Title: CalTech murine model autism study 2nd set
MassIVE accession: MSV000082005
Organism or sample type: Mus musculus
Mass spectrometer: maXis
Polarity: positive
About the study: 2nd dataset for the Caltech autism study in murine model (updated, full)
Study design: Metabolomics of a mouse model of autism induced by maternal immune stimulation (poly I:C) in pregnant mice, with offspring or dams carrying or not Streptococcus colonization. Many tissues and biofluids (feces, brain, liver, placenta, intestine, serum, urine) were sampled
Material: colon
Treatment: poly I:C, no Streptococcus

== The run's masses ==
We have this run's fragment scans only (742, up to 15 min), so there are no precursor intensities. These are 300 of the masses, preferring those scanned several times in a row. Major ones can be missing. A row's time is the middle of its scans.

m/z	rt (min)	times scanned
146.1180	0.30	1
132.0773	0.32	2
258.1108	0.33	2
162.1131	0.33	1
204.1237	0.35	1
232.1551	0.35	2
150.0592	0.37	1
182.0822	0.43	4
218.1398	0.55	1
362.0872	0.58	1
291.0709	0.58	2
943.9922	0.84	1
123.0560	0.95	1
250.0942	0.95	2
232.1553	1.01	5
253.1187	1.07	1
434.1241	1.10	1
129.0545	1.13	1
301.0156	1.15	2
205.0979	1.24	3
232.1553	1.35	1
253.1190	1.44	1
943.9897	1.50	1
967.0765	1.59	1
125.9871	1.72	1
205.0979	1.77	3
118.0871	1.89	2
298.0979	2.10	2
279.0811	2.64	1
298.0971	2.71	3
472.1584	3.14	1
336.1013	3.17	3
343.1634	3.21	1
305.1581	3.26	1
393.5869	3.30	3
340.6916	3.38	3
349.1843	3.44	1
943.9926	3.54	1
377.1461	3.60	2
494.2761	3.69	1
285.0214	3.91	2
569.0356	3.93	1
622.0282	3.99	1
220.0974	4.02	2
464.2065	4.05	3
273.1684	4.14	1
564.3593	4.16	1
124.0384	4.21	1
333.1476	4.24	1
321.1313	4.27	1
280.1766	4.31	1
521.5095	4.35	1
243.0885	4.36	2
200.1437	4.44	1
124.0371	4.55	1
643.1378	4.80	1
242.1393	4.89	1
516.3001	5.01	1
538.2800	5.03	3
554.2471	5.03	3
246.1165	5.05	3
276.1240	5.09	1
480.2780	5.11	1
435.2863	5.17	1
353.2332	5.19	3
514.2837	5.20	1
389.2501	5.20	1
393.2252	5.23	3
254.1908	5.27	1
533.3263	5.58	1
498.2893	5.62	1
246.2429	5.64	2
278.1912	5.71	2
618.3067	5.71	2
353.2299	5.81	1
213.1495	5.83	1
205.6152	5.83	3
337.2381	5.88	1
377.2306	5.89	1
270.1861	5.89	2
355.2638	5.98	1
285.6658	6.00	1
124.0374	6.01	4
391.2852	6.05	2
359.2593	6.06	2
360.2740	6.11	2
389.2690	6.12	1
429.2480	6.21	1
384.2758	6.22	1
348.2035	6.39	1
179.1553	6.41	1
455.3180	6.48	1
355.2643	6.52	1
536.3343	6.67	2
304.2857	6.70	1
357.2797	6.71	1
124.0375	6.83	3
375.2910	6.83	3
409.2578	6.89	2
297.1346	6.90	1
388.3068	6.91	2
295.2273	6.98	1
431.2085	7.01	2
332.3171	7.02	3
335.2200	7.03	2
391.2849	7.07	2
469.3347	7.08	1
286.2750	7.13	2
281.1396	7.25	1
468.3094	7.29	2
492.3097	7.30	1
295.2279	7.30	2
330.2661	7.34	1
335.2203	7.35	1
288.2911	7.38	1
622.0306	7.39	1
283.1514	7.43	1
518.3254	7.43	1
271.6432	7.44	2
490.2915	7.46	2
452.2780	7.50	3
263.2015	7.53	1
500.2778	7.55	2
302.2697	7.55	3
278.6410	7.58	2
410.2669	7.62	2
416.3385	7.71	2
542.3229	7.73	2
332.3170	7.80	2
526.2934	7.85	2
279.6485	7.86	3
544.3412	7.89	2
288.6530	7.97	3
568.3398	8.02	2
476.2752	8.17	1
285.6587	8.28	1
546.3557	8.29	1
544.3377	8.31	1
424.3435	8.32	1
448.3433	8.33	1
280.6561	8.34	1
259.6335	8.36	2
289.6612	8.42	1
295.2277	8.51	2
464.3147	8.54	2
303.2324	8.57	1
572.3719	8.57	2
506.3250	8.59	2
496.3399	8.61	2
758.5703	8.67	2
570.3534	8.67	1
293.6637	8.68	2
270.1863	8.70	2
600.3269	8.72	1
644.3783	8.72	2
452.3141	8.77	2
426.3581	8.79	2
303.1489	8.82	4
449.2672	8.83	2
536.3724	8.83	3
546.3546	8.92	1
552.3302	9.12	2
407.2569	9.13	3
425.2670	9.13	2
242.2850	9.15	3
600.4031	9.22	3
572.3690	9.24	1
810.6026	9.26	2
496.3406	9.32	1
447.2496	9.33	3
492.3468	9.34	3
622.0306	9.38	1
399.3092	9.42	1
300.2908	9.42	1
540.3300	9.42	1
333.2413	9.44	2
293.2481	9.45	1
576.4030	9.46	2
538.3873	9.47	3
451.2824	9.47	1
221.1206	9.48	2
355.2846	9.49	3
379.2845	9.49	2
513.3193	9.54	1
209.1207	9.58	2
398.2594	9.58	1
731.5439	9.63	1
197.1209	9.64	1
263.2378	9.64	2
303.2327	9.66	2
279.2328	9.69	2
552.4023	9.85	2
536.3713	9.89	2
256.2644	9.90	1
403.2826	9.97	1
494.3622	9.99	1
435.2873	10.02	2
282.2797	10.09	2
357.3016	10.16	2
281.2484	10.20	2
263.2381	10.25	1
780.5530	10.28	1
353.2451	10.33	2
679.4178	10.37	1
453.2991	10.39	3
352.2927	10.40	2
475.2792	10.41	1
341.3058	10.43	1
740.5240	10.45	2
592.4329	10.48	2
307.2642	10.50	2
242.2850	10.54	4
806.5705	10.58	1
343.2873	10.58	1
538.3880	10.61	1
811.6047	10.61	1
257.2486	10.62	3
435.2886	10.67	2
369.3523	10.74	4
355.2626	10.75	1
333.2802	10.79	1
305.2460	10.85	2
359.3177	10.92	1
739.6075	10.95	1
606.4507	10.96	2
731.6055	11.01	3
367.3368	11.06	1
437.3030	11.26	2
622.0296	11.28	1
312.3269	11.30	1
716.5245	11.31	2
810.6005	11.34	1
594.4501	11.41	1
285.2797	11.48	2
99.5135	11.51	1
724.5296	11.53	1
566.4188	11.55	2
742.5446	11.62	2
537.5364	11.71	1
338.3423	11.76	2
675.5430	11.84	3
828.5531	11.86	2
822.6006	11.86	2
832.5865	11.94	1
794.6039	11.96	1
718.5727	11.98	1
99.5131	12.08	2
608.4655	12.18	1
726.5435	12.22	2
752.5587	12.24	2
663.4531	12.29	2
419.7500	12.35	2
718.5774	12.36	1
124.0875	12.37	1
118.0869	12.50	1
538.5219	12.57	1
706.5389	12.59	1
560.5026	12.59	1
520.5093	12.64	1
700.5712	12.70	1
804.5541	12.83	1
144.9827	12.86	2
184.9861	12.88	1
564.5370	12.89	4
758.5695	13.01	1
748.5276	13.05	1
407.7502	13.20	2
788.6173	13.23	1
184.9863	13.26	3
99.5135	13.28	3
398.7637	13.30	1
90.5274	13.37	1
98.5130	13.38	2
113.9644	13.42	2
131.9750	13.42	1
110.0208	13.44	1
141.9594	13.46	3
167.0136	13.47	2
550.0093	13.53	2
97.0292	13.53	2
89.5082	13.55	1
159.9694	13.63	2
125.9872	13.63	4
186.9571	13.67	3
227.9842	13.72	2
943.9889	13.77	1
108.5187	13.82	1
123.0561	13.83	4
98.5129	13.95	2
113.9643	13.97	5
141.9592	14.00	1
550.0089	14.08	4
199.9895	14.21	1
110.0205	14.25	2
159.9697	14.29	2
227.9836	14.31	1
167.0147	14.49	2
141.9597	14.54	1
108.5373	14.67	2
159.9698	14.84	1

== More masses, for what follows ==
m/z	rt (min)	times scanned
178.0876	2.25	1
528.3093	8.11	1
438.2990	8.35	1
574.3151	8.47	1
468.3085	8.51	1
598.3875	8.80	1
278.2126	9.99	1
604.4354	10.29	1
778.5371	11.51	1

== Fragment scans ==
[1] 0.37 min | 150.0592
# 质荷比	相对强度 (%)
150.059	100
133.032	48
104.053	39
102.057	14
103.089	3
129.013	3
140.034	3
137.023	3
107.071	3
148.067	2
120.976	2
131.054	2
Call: Likely Methionine, CSCCC(N)C(=O)O (C5H11NO2S, [M+H]+). A better scan would help confirm this.
Structure candidates for C5H11NO2S [M+H]+, most likely first: 0.80 Methionine, CSCCC(N)C(=O)O | 0.20 none of these
Annotated peaks: m/z 104.053 C4H10NS+ (loss of CH2O2) | m/z 133.032 C5H9O2S+ (loss of NH3) | m/z 150.059 precursor

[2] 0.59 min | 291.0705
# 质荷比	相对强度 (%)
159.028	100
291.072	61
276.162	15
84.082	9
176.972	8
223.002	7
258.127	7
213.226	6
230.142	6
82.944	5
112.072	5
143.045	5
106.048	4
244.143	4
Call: Likely Inosine, O=c1nc[nH]c2c1ncn2C1OC(CO)C(O)C1O (C10H12N4O5, [M+Na]+). Likely class: Purine nucleosides. This ion alone may not settle the call.
Annotated peaks: m/z 84.082 C5H10N+ | m/z 143.045 C5H7N2O3+ (loss of C5H5N2NaO2) | m/z 159.028 C5H4N4NaO+ (loss of C5H8O4) | m/z 291.072 precursor

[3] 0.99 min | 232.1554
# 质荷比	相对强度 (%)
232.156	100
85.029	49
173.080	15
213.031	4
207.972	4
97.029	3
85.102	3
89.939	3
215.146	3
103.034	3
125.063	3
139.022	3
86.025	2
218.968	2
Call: Lipid: CAR 4:0 (C11H21NO4, [M+H]+).
Annotated peaks: m/z 85.029 C4H5O2+ (loss of C7H17NO2) | m/z 85.102 C6H13+ (loss of C5H9NO4) | m/z 86.025 C3H4NO2+ (loss of C8H18O2) | m/z 97.029 C5H5O2+ | m/z 173.080 C8H13O4+ (loss of C3H9N) | m/z 232.156 precursor

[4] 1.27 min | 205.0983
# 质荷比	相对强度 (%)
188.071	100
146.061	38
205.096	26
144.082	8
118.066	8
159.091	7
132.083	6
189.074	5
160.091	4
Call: Tryptophan, C11H12N2O2, [M+H]+, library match (level 2). SMILES NC(Cc1c[nH]c2ccccc12)C(=O)O Could also be O=C(O)CNCc1c[nH]c2ccccc12.
Annotated peaks: m/z 118.066 C8H8N+ (loss of C3H5NO2) | m/z 144.082 C10H10N+ (loss of CH3NO2) | m/z 146.061 C9H8NO+ (loss of C2H5NO) | m/z 159.091 C10H11N2+ (loss of CH2O2) | m/z 188.071 C11H10NO2+ (loss of NH3) | m/z 205.096 precursor

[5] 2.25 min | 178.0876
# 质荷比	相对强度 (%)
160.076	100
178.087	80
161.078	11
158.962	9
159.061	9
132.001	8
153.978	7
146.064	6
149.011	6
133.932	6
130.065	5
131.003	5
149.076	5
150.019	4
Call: Tentatively 5-Hydroxytryptophol, OCCc1c[nH]c2ccc(O)cc12 (C10H11NO2, [M+H]+). A better scan would help confirm this.
Structure candidates for C10H11NO2 [M+H]+, most likely first: 0.56 5-Hydroxytryptophol, OCCc1c[nH]c2ccc(O)cc12 | 0.44 none of these
Annotated peaks: m/z 130.065 C9H8N+ (loss of CH4O2) | m/z 160.076 C10H10NO+ (loss of H2O) | m/z 178.087 precursor

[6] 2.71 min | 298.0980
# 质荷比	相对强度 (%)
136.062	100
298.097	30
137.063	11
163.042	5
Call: Likely 5'-methylthioadenosine, CSCC1OC(n2cnc3c(N)ncnc32)C(O)C1O (C11H15N5O3S, [M+H]+).
Structure candidates for C11H15N5O3S [M+H]+, most likely first: 0.81 5'-methylthioadenosine, CSCC1OC(n2cnc3c(N)ncnc32)C(O)C1O | 0.19 none of these
Annotated peaks: m/z 136.062 C5H6N5+ protonated adenine | m/z 163.042 C6H11O3S+ (loss of C5H5N5) | m/z 298.097 precursor

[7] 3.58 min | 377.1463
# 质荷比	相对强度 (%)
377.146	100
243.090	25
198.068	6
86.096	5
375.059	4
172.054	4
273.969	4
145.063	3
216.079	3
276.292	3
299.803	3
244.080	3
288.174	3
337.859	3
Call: Tentatively Riboflavin, Cc1cc2nc3c(=O)[nH]c(=O)nc-3n(CC(O)C(O)C(O)CO)c2cc1C (C17H20N4O6, [M+H]+).

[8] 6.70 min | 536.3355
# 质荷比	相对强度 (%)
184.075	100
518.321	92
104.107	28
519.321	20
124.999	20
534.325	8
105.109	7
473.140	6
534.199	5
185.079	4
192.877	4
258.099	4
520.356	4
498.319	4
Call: Likely the lipid PC 18:1 (C26H50NO8P, [M+H]+). A better scan would help confirm this.
Annotated peaks: m/z 104.107 C5H14NO+ | m/z 124.999 C2H6O4P+ | m/z 184.075 C5H15NO4P+

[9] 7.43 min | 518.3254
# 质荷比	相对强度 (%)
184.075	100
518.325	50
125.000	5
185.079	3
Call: Lipid: LPC 18:3 (C26H48NO7P, [M+H]+).
Annotated peaks: m/z 125.000 C2H6O4P+ | m/z 184.075 C12H10NO+ | m/z 518.325 precursor

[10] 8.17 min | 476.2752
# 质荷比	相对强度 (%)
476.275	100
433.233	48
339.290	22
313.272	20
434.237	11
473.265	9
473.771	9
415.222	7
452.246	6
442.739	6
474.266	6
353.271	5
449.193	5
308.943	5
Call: A weak lead: LPE 16:0, C21H44NO7P, [M+Na]+.
Annotated peaks: m/z 339.290 C19H40NaO3+ (loss of C2H4NO4P) | m/z 415.222 C19H37NaO6P+ (loss of C2H7NO) | m/z 433.233 C19H39NaO7P+ (loss of C2H5N) | m/z 476.275 precursor

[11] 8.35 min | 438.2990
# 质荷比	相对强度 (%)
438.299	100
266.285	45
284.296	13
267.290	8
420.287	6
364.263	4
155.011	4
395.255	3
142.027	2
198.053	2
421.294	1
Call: Tentative: LPE O-16:1 (C21H44NO6P, [M+H]+).
Annotated peaks: m/z 142.027 C2H9NO4P+ | m/z 155.011 C3H8O5P+ | m/z 198.053 C5H13NO5P+ | m/z 266.285 C18H36N+ (loss of C3H9O6P) | m/z 284.296 C18H38NO+ (loss of C3H7O5P) | m/z 420.287 C21H43NO5P+ (loss of H2O) | m/z 438.299 precursor

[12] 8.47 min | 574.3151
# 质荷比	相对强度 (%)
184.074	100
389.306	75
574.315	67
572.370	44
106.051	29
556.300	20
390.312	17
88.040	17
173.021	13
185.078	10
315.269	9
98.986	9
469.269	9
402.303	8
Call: [M+H]+ of LPS 22:4, C28H48NO9P.
Annotated peaks: m/z 88.040 C3H6NO2+ | m/z 106.051 C3H8NO3+ | m/z 173.021 C3H10O6P+ | m/z 184.074 C5H15NO4P+ | m/z 315.269 C22H35O+ | m/z 389.306 C25H41O3+ (loss of C3H8NO6P) | m/z 402.303 C25H40NO3+ (loss of C3H9O6P) | m/z 574.315 precursor

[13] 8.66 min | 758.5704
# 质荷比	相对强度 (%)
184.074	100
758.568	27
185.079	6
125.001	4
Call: Fragments are those of a phosphatidylcholine. Mass fits PC 34:2, C42H80NO8P, as [M+H]+. Sum composition; the individual chains are not resolved.
Annotated peaks: m/z 184.074 C5H15NO4P+

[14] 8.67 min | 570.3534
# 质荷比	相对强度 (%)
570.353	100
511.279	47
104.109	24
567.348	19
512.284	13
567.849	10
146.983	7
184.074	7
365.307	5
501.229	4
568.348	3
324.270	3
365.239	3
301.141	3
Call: A weak lead: LPC 20:2, C28H54NO7P, [M+Na]+. This ion alone may not settle the call.
Annotated peaks: m/z 146.983 C2H5NaO4P+ | m/z 511.279 C25H45NaO7P+ (loss of C3H9N)

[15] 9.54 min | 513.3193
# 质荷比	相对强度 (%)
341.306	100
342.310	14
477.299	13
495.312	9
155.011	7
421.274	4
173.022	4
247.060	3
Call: Likely the lipid LPG 18:0 (C24H49O9P, [M+H]+).
Annotated peaks: m/z 155.011 C3H8O5P+ | m/z 341.306 C21H41O3+ (loss of C3H9O6P) | m/z 477.299 C24H46O7P+ (loss of 2 H2O) | m/z 495.312 C24H48O8P+ (loss of H2O)

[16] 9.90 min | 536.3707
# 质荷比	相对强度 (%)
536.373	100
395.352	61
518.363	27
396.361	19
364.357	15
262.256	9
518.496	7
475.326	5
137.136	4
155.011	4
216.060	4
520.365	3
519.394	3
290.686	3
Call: Fragments are those of a lysophosphatidylethanolamine. Mass fits LPE 22:1, C27H54NO7P, as [M+H]+.
Annotated peaks: m/z 155.011 C3H8O5P+ | m/z 364.357 C24H46NO+ (loss of C3H9O6P) | m/z 395.352 C25H47O3+ (loss of C2H8NO4P) | m/z 518.363 C27H53NO6P+ (loss of H2O) | m/z 536.373 precursor

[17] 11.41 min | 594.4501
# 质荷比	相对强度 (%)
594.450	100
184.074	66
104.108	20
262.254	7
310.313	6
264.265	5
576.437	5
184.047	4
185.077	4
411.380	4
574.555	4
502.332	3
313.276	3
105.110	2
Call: [M+H]+ of LPC 23:0, C31H64NO7P (rule-based lipid annotation). The spectrum gives chain length, not branching or attachment site.
Annotated peaks: m/z 104.108 C5H14NO+ | m/z 184.074 C5H15NO4P+ | m/z 262.254 C18H32N+ | m/z 310.313 C20H40NO+ | m/z 313.276 C19H37O3+ | m/z 576.437 C31H63NO6P+ (loss of H2O) | m/z 594.450 precursor

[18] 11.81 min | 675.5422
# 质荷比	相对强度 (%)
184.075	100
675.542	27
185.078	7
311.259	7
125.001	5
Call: Lipid: SM 32:1;O2 (C37H75N2O6P, [M+H]+).
Annotated peaks: m/z 125.001 C2H6O4P+ | m/z 184.075 C5H15NO4P+ | m/z 311.259 C19H35O3+ | m/z 675.542 precursor

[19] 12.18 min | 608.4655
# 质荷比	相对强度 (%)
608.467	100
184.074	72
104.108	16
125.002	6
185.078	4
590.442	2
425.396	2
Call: Fragments are those of a lysophosphatidylcholine. Mass fits LPC 24:0, C32H66NO7P, as [M+H]+. Branching and the place of the chain on the backbone are not determined.
Annotated peaks: m/z 104.108 C5H14NO+ | m/z 184.074 C5H15NO4P+ | m/z 608.467 precursor

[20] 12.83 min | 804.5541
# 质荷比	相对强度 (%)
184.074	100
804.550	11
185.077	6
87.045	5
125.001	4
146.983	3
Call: [M+H]+ of PC 38:7, C46H78NO8P.
Annotated peaks: m/z 87.045 C4H7O2+ | m/z 125.001 C2H6O4P+ | m/z 184.074 C5H15NO4P+ | m/z 804.550 precursor

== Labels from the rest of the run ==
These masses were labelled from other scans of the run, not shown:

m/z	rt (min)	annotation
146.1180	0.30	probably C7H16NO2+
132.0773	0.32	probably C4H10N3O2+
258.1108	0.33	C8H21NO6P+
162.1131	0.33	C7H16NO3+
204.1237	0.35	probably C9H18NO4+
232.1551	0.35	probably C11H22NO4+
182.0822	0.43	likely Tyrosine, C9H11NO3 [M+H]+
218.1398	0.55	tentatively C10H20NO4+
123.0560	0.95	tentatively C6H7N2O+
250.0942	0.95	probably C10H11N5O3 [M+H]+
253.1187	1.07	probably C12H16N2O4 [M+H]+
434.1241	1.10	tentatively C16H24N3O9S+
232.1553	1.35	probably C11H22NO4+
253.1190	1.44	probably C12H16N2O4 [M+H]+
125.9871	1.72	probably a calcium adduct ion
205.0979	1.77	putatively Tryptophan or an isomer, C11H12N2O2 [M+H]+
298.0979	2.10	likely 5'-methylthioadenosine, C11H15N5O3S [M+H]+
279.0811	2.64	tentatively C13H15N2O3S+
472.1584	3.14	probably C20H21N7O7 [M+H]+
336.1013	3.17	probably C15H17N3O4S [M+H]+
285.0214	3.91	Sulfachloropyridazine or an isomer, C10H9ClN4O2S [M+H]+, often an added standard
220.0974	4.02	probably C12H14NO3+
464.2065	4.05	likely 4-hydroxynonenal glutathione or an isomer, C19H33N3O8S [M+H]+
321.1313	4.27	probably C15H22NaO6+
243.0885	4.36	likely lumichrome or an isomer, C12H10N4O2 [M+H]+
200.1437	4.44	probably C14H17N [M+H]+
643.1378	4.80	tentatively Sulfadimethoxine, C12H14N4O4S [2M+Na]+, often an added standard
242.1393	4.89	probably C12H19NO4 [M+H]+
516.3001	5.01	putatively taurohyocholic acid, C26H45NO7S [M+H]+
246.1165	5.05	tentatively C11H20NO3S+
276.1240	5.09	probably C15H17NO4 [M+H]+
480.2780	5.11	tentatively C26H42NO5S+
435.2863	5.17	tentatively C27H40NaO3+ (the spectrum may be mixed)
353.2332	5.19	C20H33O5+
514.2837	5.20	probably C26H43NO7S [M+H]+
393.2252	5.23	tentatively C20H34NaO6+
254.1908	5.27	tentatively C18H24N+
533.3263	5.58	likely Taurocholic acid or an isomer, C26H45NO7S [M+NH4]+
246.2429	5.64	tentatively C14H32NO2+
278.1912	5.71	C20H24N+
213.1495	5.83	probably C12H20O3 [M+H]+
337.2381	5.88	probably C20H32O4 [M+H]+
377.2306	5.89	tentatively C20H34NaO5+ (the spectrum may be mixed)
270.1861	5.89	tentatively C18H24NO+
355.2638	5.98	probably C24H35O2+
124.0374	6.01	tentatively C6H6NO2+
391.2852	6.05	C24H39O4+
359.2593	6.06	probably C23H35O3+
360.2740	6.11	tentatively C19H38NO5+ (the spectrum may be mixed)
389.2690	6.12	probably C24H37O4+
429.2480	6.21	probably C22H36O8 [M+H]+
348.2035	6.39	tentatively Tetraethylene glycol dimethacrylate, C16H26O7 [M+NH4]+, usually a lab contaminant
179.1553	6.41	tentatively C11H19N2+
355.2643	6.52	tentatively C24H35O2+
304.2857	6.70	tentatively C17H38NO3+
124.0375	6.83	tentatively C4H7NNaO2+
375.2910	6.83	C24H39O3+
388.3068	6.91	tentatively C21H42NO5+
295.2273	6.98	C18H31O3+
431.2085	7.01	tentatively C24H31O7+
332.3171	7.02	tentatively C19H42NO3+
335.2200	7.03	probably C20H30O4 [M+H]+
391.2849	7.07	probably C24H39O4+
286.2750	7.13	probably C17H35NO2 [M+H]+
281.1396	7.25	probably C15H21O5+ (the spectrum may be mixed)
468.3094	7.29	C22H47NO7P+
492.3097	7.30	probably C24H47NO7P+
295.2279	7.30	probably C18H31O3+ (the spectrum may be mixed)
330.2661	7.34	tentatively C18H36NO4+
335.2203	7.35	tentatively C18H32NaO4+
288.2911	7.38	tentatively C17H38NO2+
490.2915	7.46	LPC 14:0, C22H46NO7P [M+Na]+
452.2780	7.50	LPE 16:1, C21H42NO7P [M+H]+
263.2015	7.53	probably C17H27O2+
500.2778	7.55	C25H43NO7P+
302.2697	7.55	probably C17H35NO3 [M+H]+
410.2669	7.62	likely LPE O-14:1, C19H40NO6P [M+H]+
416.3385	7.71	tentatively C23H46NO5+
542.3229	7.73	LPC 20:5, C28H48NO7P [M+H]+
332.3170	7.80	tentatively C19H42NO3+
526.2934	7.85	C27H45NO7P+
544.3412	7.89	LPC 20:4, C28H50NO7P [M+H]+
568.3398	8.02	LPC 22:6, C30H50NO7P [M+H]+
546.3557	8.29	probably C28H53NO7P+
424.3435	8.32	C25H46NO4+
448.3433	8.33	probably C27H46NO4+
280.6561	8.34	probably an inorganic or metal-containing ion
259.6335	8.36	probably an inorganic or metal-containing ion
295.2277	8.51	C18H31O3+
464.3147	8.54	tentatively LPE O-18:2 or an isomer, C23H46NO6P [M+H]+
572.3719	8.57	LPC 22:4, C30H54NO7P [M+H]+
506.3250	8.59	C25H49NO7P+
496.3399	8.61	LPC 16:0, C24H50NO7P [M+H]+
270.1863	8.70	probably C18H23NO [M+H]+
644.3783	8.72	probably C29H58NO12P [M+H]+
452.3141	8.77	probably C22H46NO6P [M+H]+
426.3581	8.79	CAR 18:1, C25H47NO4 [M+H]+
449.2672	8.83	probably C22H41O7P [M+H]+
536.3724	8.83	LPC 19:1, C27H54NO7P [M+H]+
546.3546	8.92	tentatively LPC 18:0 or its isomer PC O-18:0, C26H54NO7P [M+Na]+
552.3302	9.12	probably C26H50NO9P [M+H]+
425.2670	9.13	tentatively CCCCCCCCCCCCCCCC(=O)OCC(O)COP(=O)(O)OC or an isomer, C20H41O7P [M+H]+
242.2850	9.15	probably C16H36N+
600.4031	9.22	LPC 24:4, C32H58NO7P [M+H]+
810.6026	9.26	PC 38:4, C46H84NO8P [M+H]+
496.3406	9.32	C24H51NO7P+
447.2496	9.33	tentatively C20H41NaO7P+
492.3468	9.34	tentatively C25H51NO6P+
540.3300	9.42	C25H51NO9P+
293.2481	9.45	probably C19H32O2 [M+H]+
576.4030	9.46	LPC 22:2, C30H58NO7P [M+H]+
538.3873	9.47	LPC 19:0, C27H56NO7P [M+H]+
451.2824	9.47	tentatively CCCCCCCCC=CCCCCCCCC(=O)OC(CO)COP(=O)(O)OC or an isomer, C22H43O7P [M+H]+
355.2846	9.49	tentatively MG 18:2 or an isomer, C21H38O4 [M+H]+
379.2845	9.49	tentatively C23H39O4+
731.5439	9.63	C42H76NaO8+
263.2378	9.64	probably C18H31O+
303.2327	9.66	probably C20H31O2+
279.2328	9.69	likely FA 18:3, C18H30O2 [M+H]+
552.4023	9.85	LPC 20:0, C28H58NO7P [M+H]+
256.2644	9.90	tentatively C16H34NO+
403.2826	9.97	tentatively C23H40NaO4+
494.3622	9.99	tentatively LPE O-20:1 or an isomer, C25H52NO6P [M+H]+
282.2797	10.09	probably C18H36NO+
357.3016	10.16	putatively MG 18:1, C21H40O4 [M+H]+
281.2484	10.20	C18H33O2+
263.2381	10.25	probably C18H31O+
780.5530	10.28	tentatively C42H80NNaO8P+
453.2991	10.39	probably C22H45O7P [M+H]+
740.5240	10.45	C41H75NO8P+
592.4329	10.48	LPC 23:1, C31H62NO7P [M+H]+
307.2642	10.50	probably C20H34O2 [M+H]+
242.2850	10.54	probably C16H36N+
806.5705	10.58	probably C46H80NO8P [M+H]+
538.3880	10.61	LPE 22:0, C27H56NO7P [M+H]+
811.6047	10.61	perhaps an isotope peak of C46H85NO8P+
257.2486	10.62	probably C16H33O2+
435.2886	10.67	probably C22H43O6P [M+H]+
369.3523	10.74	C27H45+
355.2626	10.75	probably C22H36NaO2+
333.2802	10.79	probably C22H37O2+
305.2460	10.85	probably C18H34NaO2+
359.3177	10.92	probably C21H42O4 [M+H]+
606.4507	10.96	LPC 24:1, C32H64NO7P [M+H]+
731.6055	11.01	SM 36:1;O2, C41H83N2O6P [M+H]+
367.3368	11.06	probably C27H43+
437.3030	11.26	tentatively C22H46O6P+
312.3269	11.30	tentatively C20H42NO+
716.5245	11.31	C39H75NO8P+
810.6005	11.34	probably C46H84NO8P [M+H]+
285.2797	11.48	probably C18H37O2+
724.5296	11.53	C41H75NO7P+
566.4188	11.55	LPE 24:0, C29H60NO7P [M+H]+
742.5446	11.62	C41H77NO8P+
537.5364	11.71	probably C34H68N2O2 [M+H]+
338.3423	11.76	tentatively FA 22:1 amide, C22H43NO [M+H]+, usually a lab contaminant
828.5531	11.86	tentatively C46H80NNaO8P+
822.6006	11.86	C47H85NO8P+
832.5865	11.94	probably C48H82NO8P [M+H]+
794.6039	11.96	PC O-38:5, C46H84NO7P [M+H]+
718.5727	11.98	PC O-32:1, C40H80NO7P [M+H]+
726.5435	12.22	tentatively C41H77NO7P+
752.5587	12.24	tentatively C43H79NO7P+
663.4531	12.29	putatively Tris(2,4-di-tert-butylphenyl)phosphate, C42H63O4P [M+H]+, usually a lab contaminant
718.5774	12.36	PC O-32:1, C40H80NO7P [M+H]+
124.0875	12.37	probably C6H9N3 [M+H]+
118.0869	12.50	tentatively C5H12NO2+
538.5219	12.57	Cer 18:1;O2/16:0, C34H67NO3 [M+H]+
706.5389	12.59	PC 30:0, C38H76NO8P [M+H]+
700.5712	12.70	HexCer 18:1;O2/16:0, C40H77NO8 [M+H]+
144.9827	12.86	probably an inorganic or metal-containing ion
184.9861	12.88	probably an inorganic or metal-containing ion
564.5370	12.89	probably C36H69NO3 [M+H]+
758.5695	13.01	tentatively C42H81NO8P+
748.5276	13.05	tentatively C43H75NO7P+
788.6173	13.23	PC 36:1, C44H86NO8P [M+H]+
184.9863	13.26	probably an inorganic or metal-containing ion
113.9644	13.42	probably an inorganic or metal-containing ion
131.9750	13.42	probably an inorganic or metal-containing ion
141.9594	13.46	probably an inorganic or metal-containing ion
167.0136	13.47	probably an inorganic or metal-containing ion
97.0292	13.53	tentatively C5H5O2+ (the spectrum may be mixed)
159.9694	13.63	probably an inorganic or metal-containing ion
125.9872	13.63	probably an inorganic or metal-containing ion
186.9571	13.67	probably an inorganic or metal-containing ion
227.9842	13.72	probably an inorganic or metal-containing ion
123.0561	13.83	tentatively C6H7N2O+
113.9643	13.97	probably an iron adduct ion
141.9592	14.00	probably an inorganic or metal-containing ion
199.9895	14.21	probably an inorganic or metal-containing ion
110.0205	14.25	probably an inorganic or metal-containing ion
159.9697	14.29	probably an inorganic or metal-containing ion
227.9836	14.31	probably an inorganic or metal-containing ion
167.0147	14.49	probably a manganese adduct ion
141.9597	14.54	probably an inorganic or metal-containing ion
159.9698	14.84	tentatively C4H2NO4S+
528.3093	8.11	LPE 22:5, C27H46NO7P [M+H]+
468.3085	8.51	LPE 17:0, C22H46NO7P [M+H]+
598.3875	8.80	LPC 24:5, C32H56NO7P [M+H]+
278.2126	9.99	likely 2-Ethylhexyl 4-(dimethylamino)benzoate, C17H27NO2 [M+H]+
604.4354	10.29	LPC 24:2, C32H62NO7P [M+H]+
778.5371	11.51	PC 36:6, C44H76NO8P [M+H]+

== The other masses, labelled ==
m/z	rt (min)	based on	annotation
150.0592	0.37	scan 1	likely Methionine, C5H11NO2S [M+H]+
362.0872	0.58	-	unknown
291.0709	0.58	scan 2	likely Inosine, C10H12N4O5 [M+Na]+
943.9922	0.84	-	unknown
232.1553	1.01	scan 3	CAR 4:0, C11H21NO4 [M+H]+
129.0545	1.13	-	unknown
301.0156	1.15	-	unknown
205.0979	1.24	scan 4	putatively Tryptophan or an isomer, C11H12N2O2 [M+H]+
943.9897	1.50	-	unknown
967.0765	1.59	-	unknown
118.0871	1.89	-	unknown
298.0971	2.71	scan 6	likely 5'-methylthioadenosine, C11H15N5O3S [M+H]+
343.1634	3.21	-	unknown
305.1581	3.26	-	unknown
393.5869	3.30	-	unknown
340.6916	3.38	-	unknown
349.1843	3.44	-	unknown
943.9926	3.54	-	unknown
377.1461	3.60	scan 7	tentatively Riboflavin, C17H20N4O6 [M+H]+
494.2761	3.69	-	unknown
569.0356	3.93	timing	probably [2M+H]+ of the molecule that gives 285.0214 (Sulfachloropyridazine or an isomer), often an added standard
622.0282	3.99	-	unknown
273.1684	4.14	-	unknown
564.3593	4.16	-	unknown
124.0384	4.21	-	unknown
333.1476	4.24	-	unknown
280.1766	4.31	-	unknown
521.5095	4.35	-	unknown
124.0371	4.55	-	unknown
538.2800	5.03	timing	probably [M+Na]+ of the molecule that gives 516.3001 (putatively taurohyocholic acid)
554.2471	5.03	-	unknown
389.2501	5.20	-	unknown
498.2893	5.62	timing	probably [M+H-H2O]+ of the molecule that gives 533.3263 (likely Taurocholic acid or an isomer)
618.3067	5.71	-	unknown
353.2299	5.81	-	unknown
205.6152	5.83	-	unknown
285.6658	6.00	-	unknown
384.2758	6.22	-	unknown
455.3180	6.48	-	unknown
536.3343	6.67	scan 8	likely PC 18:1, C26H50NO8P [M+H]+
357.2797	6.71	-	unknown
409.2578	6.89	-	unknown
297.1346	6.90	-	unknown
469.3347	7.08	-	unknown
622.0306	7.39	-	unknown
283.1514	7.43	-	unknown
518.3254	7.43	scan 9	LPC 18:3, C26H48NO7P [M+H]+
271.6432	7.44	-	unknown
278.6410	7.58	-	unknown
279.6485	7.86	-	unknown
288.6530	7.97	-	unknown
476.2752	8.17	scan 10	tentatively LPE 16:0, C21H44NO7P [M+Na]+
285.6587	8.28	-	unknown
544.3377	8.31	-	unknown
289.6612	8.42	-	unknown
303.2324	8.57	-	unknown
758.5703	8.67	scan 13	PC 34:2, C42H80NO8P [M+H]+
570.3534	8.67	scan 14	tentatively LPC 20:2, C28H54NO7P [M+Na]+
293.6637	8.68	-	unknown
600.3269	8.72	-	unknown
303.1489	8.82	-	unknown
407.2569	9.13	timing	probably [M+H-H2O]+ of the molecule that gives 425.2670 (tentatively CCCCCCCCCCCCCCCC(=O)OCC(O)COP(=O)(O)OC or an isomer)
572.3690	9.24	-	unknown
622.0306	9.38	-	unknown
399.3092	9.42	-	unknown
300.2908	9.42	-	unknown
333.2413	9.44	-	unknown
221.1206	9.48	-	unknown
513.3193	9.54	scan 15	likely LPG 18:0, C24H49O9P [M+H]+
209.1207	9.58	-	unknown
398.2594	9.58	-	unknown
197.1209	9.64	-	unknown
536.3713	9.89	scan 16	LPE 22:1, C27H54NO7P [M+H]+
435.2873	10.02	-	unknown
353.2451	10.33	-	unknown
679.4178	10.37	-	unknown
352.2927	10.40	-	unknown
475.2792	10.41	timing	probably [M+Na]+ of the molecule that gives 453.2991 (C22H45O7P)
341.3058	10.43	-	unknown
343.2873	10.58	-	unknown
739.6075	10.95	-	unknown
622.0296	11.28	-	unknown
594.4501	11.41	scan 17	LPC 23:0, C31H64NO7P [M+H]+
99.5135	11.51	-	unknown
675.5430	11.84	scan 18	SM 32:1;O2, C37H75N2O6P [M+H]+
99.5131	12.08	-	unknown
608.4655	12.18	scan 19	LPC 24:0, C32H66NO7P [M+H]+
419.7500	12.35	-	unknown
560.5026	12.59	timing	probably [M+Na]+ of the molecule that gives 538.5219 (Cer 18:1;O2/16:0)
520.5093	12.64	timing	probably [M+H-H2O]+ of the molecule that gives 538.5219 (Cer 18:1;O2/16:0)
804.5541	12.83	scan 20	PC 38:7, C46H78NO8P [M+H]+
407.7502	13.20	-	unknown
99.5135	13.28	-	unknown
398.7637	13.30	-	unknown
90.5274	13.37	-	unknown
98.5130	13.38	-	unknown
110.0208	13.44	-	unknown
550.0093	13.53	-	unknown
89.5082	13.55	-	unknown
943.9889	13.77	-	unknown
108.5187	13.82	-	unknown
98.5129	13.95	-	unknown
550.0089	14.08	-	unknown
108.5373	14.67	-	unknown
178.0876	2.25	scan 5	tentatively 5-Hydroxytryptophol, C10H11NO2 [M+H]+
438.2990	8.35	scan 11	tentatively LPE O-16:1 or an isomer, C21H44NO6P [M+H]+
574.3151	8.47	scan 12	LPS 22:4, C28H48NO9P [M+H]+

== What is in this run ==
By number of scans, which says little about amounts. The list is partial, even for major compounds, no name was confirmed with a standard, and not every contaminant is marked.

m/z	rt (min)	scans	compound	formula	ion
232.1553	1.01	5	CAR 4:0	C11H21NO4	[M+H]+
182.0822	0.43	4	likely Tyrosine	C9H11NO3	[M+H]+
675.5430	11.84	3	SM 32:1;O2	C37H75N2O6P	[M+H]+
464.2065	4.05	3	likely 4-hydroxynonenal glutathione or an isomer	C19H33N3O8S	[M+H]+
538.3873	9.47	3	LPC 19:0	C27H56NO7P	[M+H]+
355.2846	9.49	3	tentatively MG 18:2 or an isomer	C21H38O4	[M+H]+
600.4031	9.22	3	LPC 24:4	C32H58NO7P	[M+H]+
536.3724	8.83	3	LPC 19:1	C27H54NO7P	[M+H]+
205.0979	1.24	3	putatively Tryptophan or an isomer	C11H12N2O2	[M+H]+
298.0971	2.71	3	likely 5'-methylthioadenosine	C11H15N5O3S	[M+H]+
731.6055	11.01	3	SM 36:1;O2	C41H83N2O6P	[M+H]+
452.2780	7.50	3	LPE 16:1	C21H42NO7P	[M+H]+
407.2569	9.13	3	tentatively CCCCCCCCCCCCCCCC(=O)OCC(O)COP(=O)(O)OC or an isomer	C20H41O7P	probably [M+H-H2O]+
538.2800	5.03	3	putatively taurohyocholic acid	C26H45NO7S	probably [M+Na]+
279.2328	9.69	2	likely FA 18:3	C18H30O2	[M+H]+
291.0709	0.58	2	likely Inosine	C10H12N4O5	[M+Na]+
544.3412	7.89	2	LPC 20:4	C28H50NO7P	[M+H]+
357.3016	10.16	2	putatively MG 18:1	C21H40O4	[M+H]+
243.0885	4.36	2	likely lumichrome or an isomer	C12H10N4O2	[M+H]+
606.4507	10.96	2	LPC 24:1	C32H64NO7P	[M+H]+
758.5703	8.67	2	PC 34:2	C42H80NO8P	[M+H]+
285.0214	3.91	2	Sulfachloropyridazine or an isomer, often an added standard	C10H9ClN4O2S	[M+H]+
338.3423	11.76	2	tentatively FA 22:1 amide, usually a lab contaminant	C22H43NO	[M+H]+
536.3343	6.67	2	likely PC 18:1	C26H50NO8P	[M+H]+
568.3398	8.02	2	LPC 22:6	C30H50NO7P	[M+H]+
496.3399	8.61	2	LPC 16:0	C24H50NO7P	[M+H]+
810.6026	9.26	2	PC 38:4	C46H84NO8P	[M+H]+
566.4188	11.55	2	LPE 24:0	C29H60NO7P	[M+H]+
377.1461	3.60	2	tentatively Riboflavin	C17H20N4O6	[M+H]+
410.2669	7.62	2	likely LPE O-14:1	C19H40NO6P	[M+H]+
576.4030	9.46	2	LPC 22:2	C30H58NO7P	[M+H]+
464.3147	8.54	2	tentatively LPE O-18:2 or an isomer	C23H46NO6P	[M+H]+
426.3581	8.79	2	CAR 18:1	C25H47NO4	[M+H]+
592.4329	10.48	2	LPC 23:1	C31H62NO7P	[M+H]+
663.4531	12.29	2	putatively Tris(2,4-di-tert-butylphenyl)phosphate, usually a lab contaminant	C42H63O4P	[M+H]+
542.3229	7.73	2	LPC 20:5	C28H48NO7P	[M+H]+
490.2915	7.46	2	LPC 14:0	C22H46NO7P	[M+Na]+
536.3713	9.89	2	LPE 22:1	C27H54NO7P	[M+H]+
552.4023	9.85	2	LPC 20:0	C28H58NO7P	[M+H]+
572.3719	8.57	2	LPC 22:4	C30H54NO7P	[M+H]+
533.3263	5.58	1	likely Taurocholic acid or an isomer	C26H45NO7S	[M+NH4]+
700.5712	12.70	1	HexCer 18:1;O2/16:0	C40H77NO8	[M+H]+
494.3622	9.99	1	tentatively LPE O-20:1 or an isomer	C25H52NO6P	[M+H]+
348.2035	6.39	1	tentatively Tetraethylene glycol dimethacrylate, usually a lab contaminant	C16H26O7	[M+NH4]+
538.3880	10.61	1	LPE 22:0	C27H56NO7P	[M+H]+
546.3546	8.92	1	tentatively LPC 18:0 or its isomer PC O-18:0	C26H54NO7P	[M+Na]+
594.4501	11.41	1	LPC 23:0	C31H64NO7P	[M+H]+
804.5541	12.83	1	PC 38:7	C46H78NO8P	[M+H]+
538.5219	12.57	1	Cer 18:1;O2/16:0	C34H67NO3	[M+H]+
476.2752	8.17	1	tentatively LPE 16:0	C21H44NO7P	[M+Na]+
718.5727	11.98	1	PC O-32:1	C40H80NO7P	[M+H]+
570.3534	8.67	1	tentatively LPC 20:2	C28H54NO7P	[M+Na]+
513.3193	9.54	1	likely LPG 18:0	C24H49O9P	[M+H]+
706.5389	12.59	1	PC 30:0	C38H76NO8P	[M+H]+
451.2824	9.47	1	tentatively CCCCCCCCC=CCCCCCCCC(=O)OC(CO)COP(=O)(O)OC or an isomer	C22H43O7P	[M+H]+
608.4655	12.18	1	LPC 24:0	C32H66NO7P	[M+H]+
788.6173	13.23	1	PC 36:1	C44H86NO8P	[M+H]+
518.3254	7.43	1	LPC 18:3	C26H48NO7P	[M+H]+
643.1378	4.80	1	tentatively Sulfadimethoxine, often an added standard	C12H14N4O4S	[2M+Na]+
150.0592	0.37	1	likely Methionine	C5H11NO2S	[M+H]+
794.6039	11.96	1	PC O-38:5	C46H84NO7P	[M+H]+
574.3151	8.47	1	LPS 22:4	C28H48NO9P	[M+H]+
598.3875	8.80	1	LPC 24:5	C32H56NO7P	[M+H]+
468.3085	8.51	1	LPE 17:0	C22H46NO7P	[M+H]+
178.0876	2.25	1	tentatively 5-Hydroxytryptophol	C10H11NO2	[M+H]+
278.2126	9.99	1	likely 2-Ethylhexyl 4-(dimethylamino)benzoate	C17H27NO2	[M+H]+
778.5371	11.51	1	PC 36:6	C44H76NO8P	[M+H]+
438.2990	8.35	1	tentatively LPE O-16:1 or an isomer	C21H44NO6P	[M+H]+
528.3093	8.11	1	LPE 22:5	C27H46NO7P	[M+H]+
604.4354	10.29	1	LPC 24:2	C32H62NO7P	[M+H]+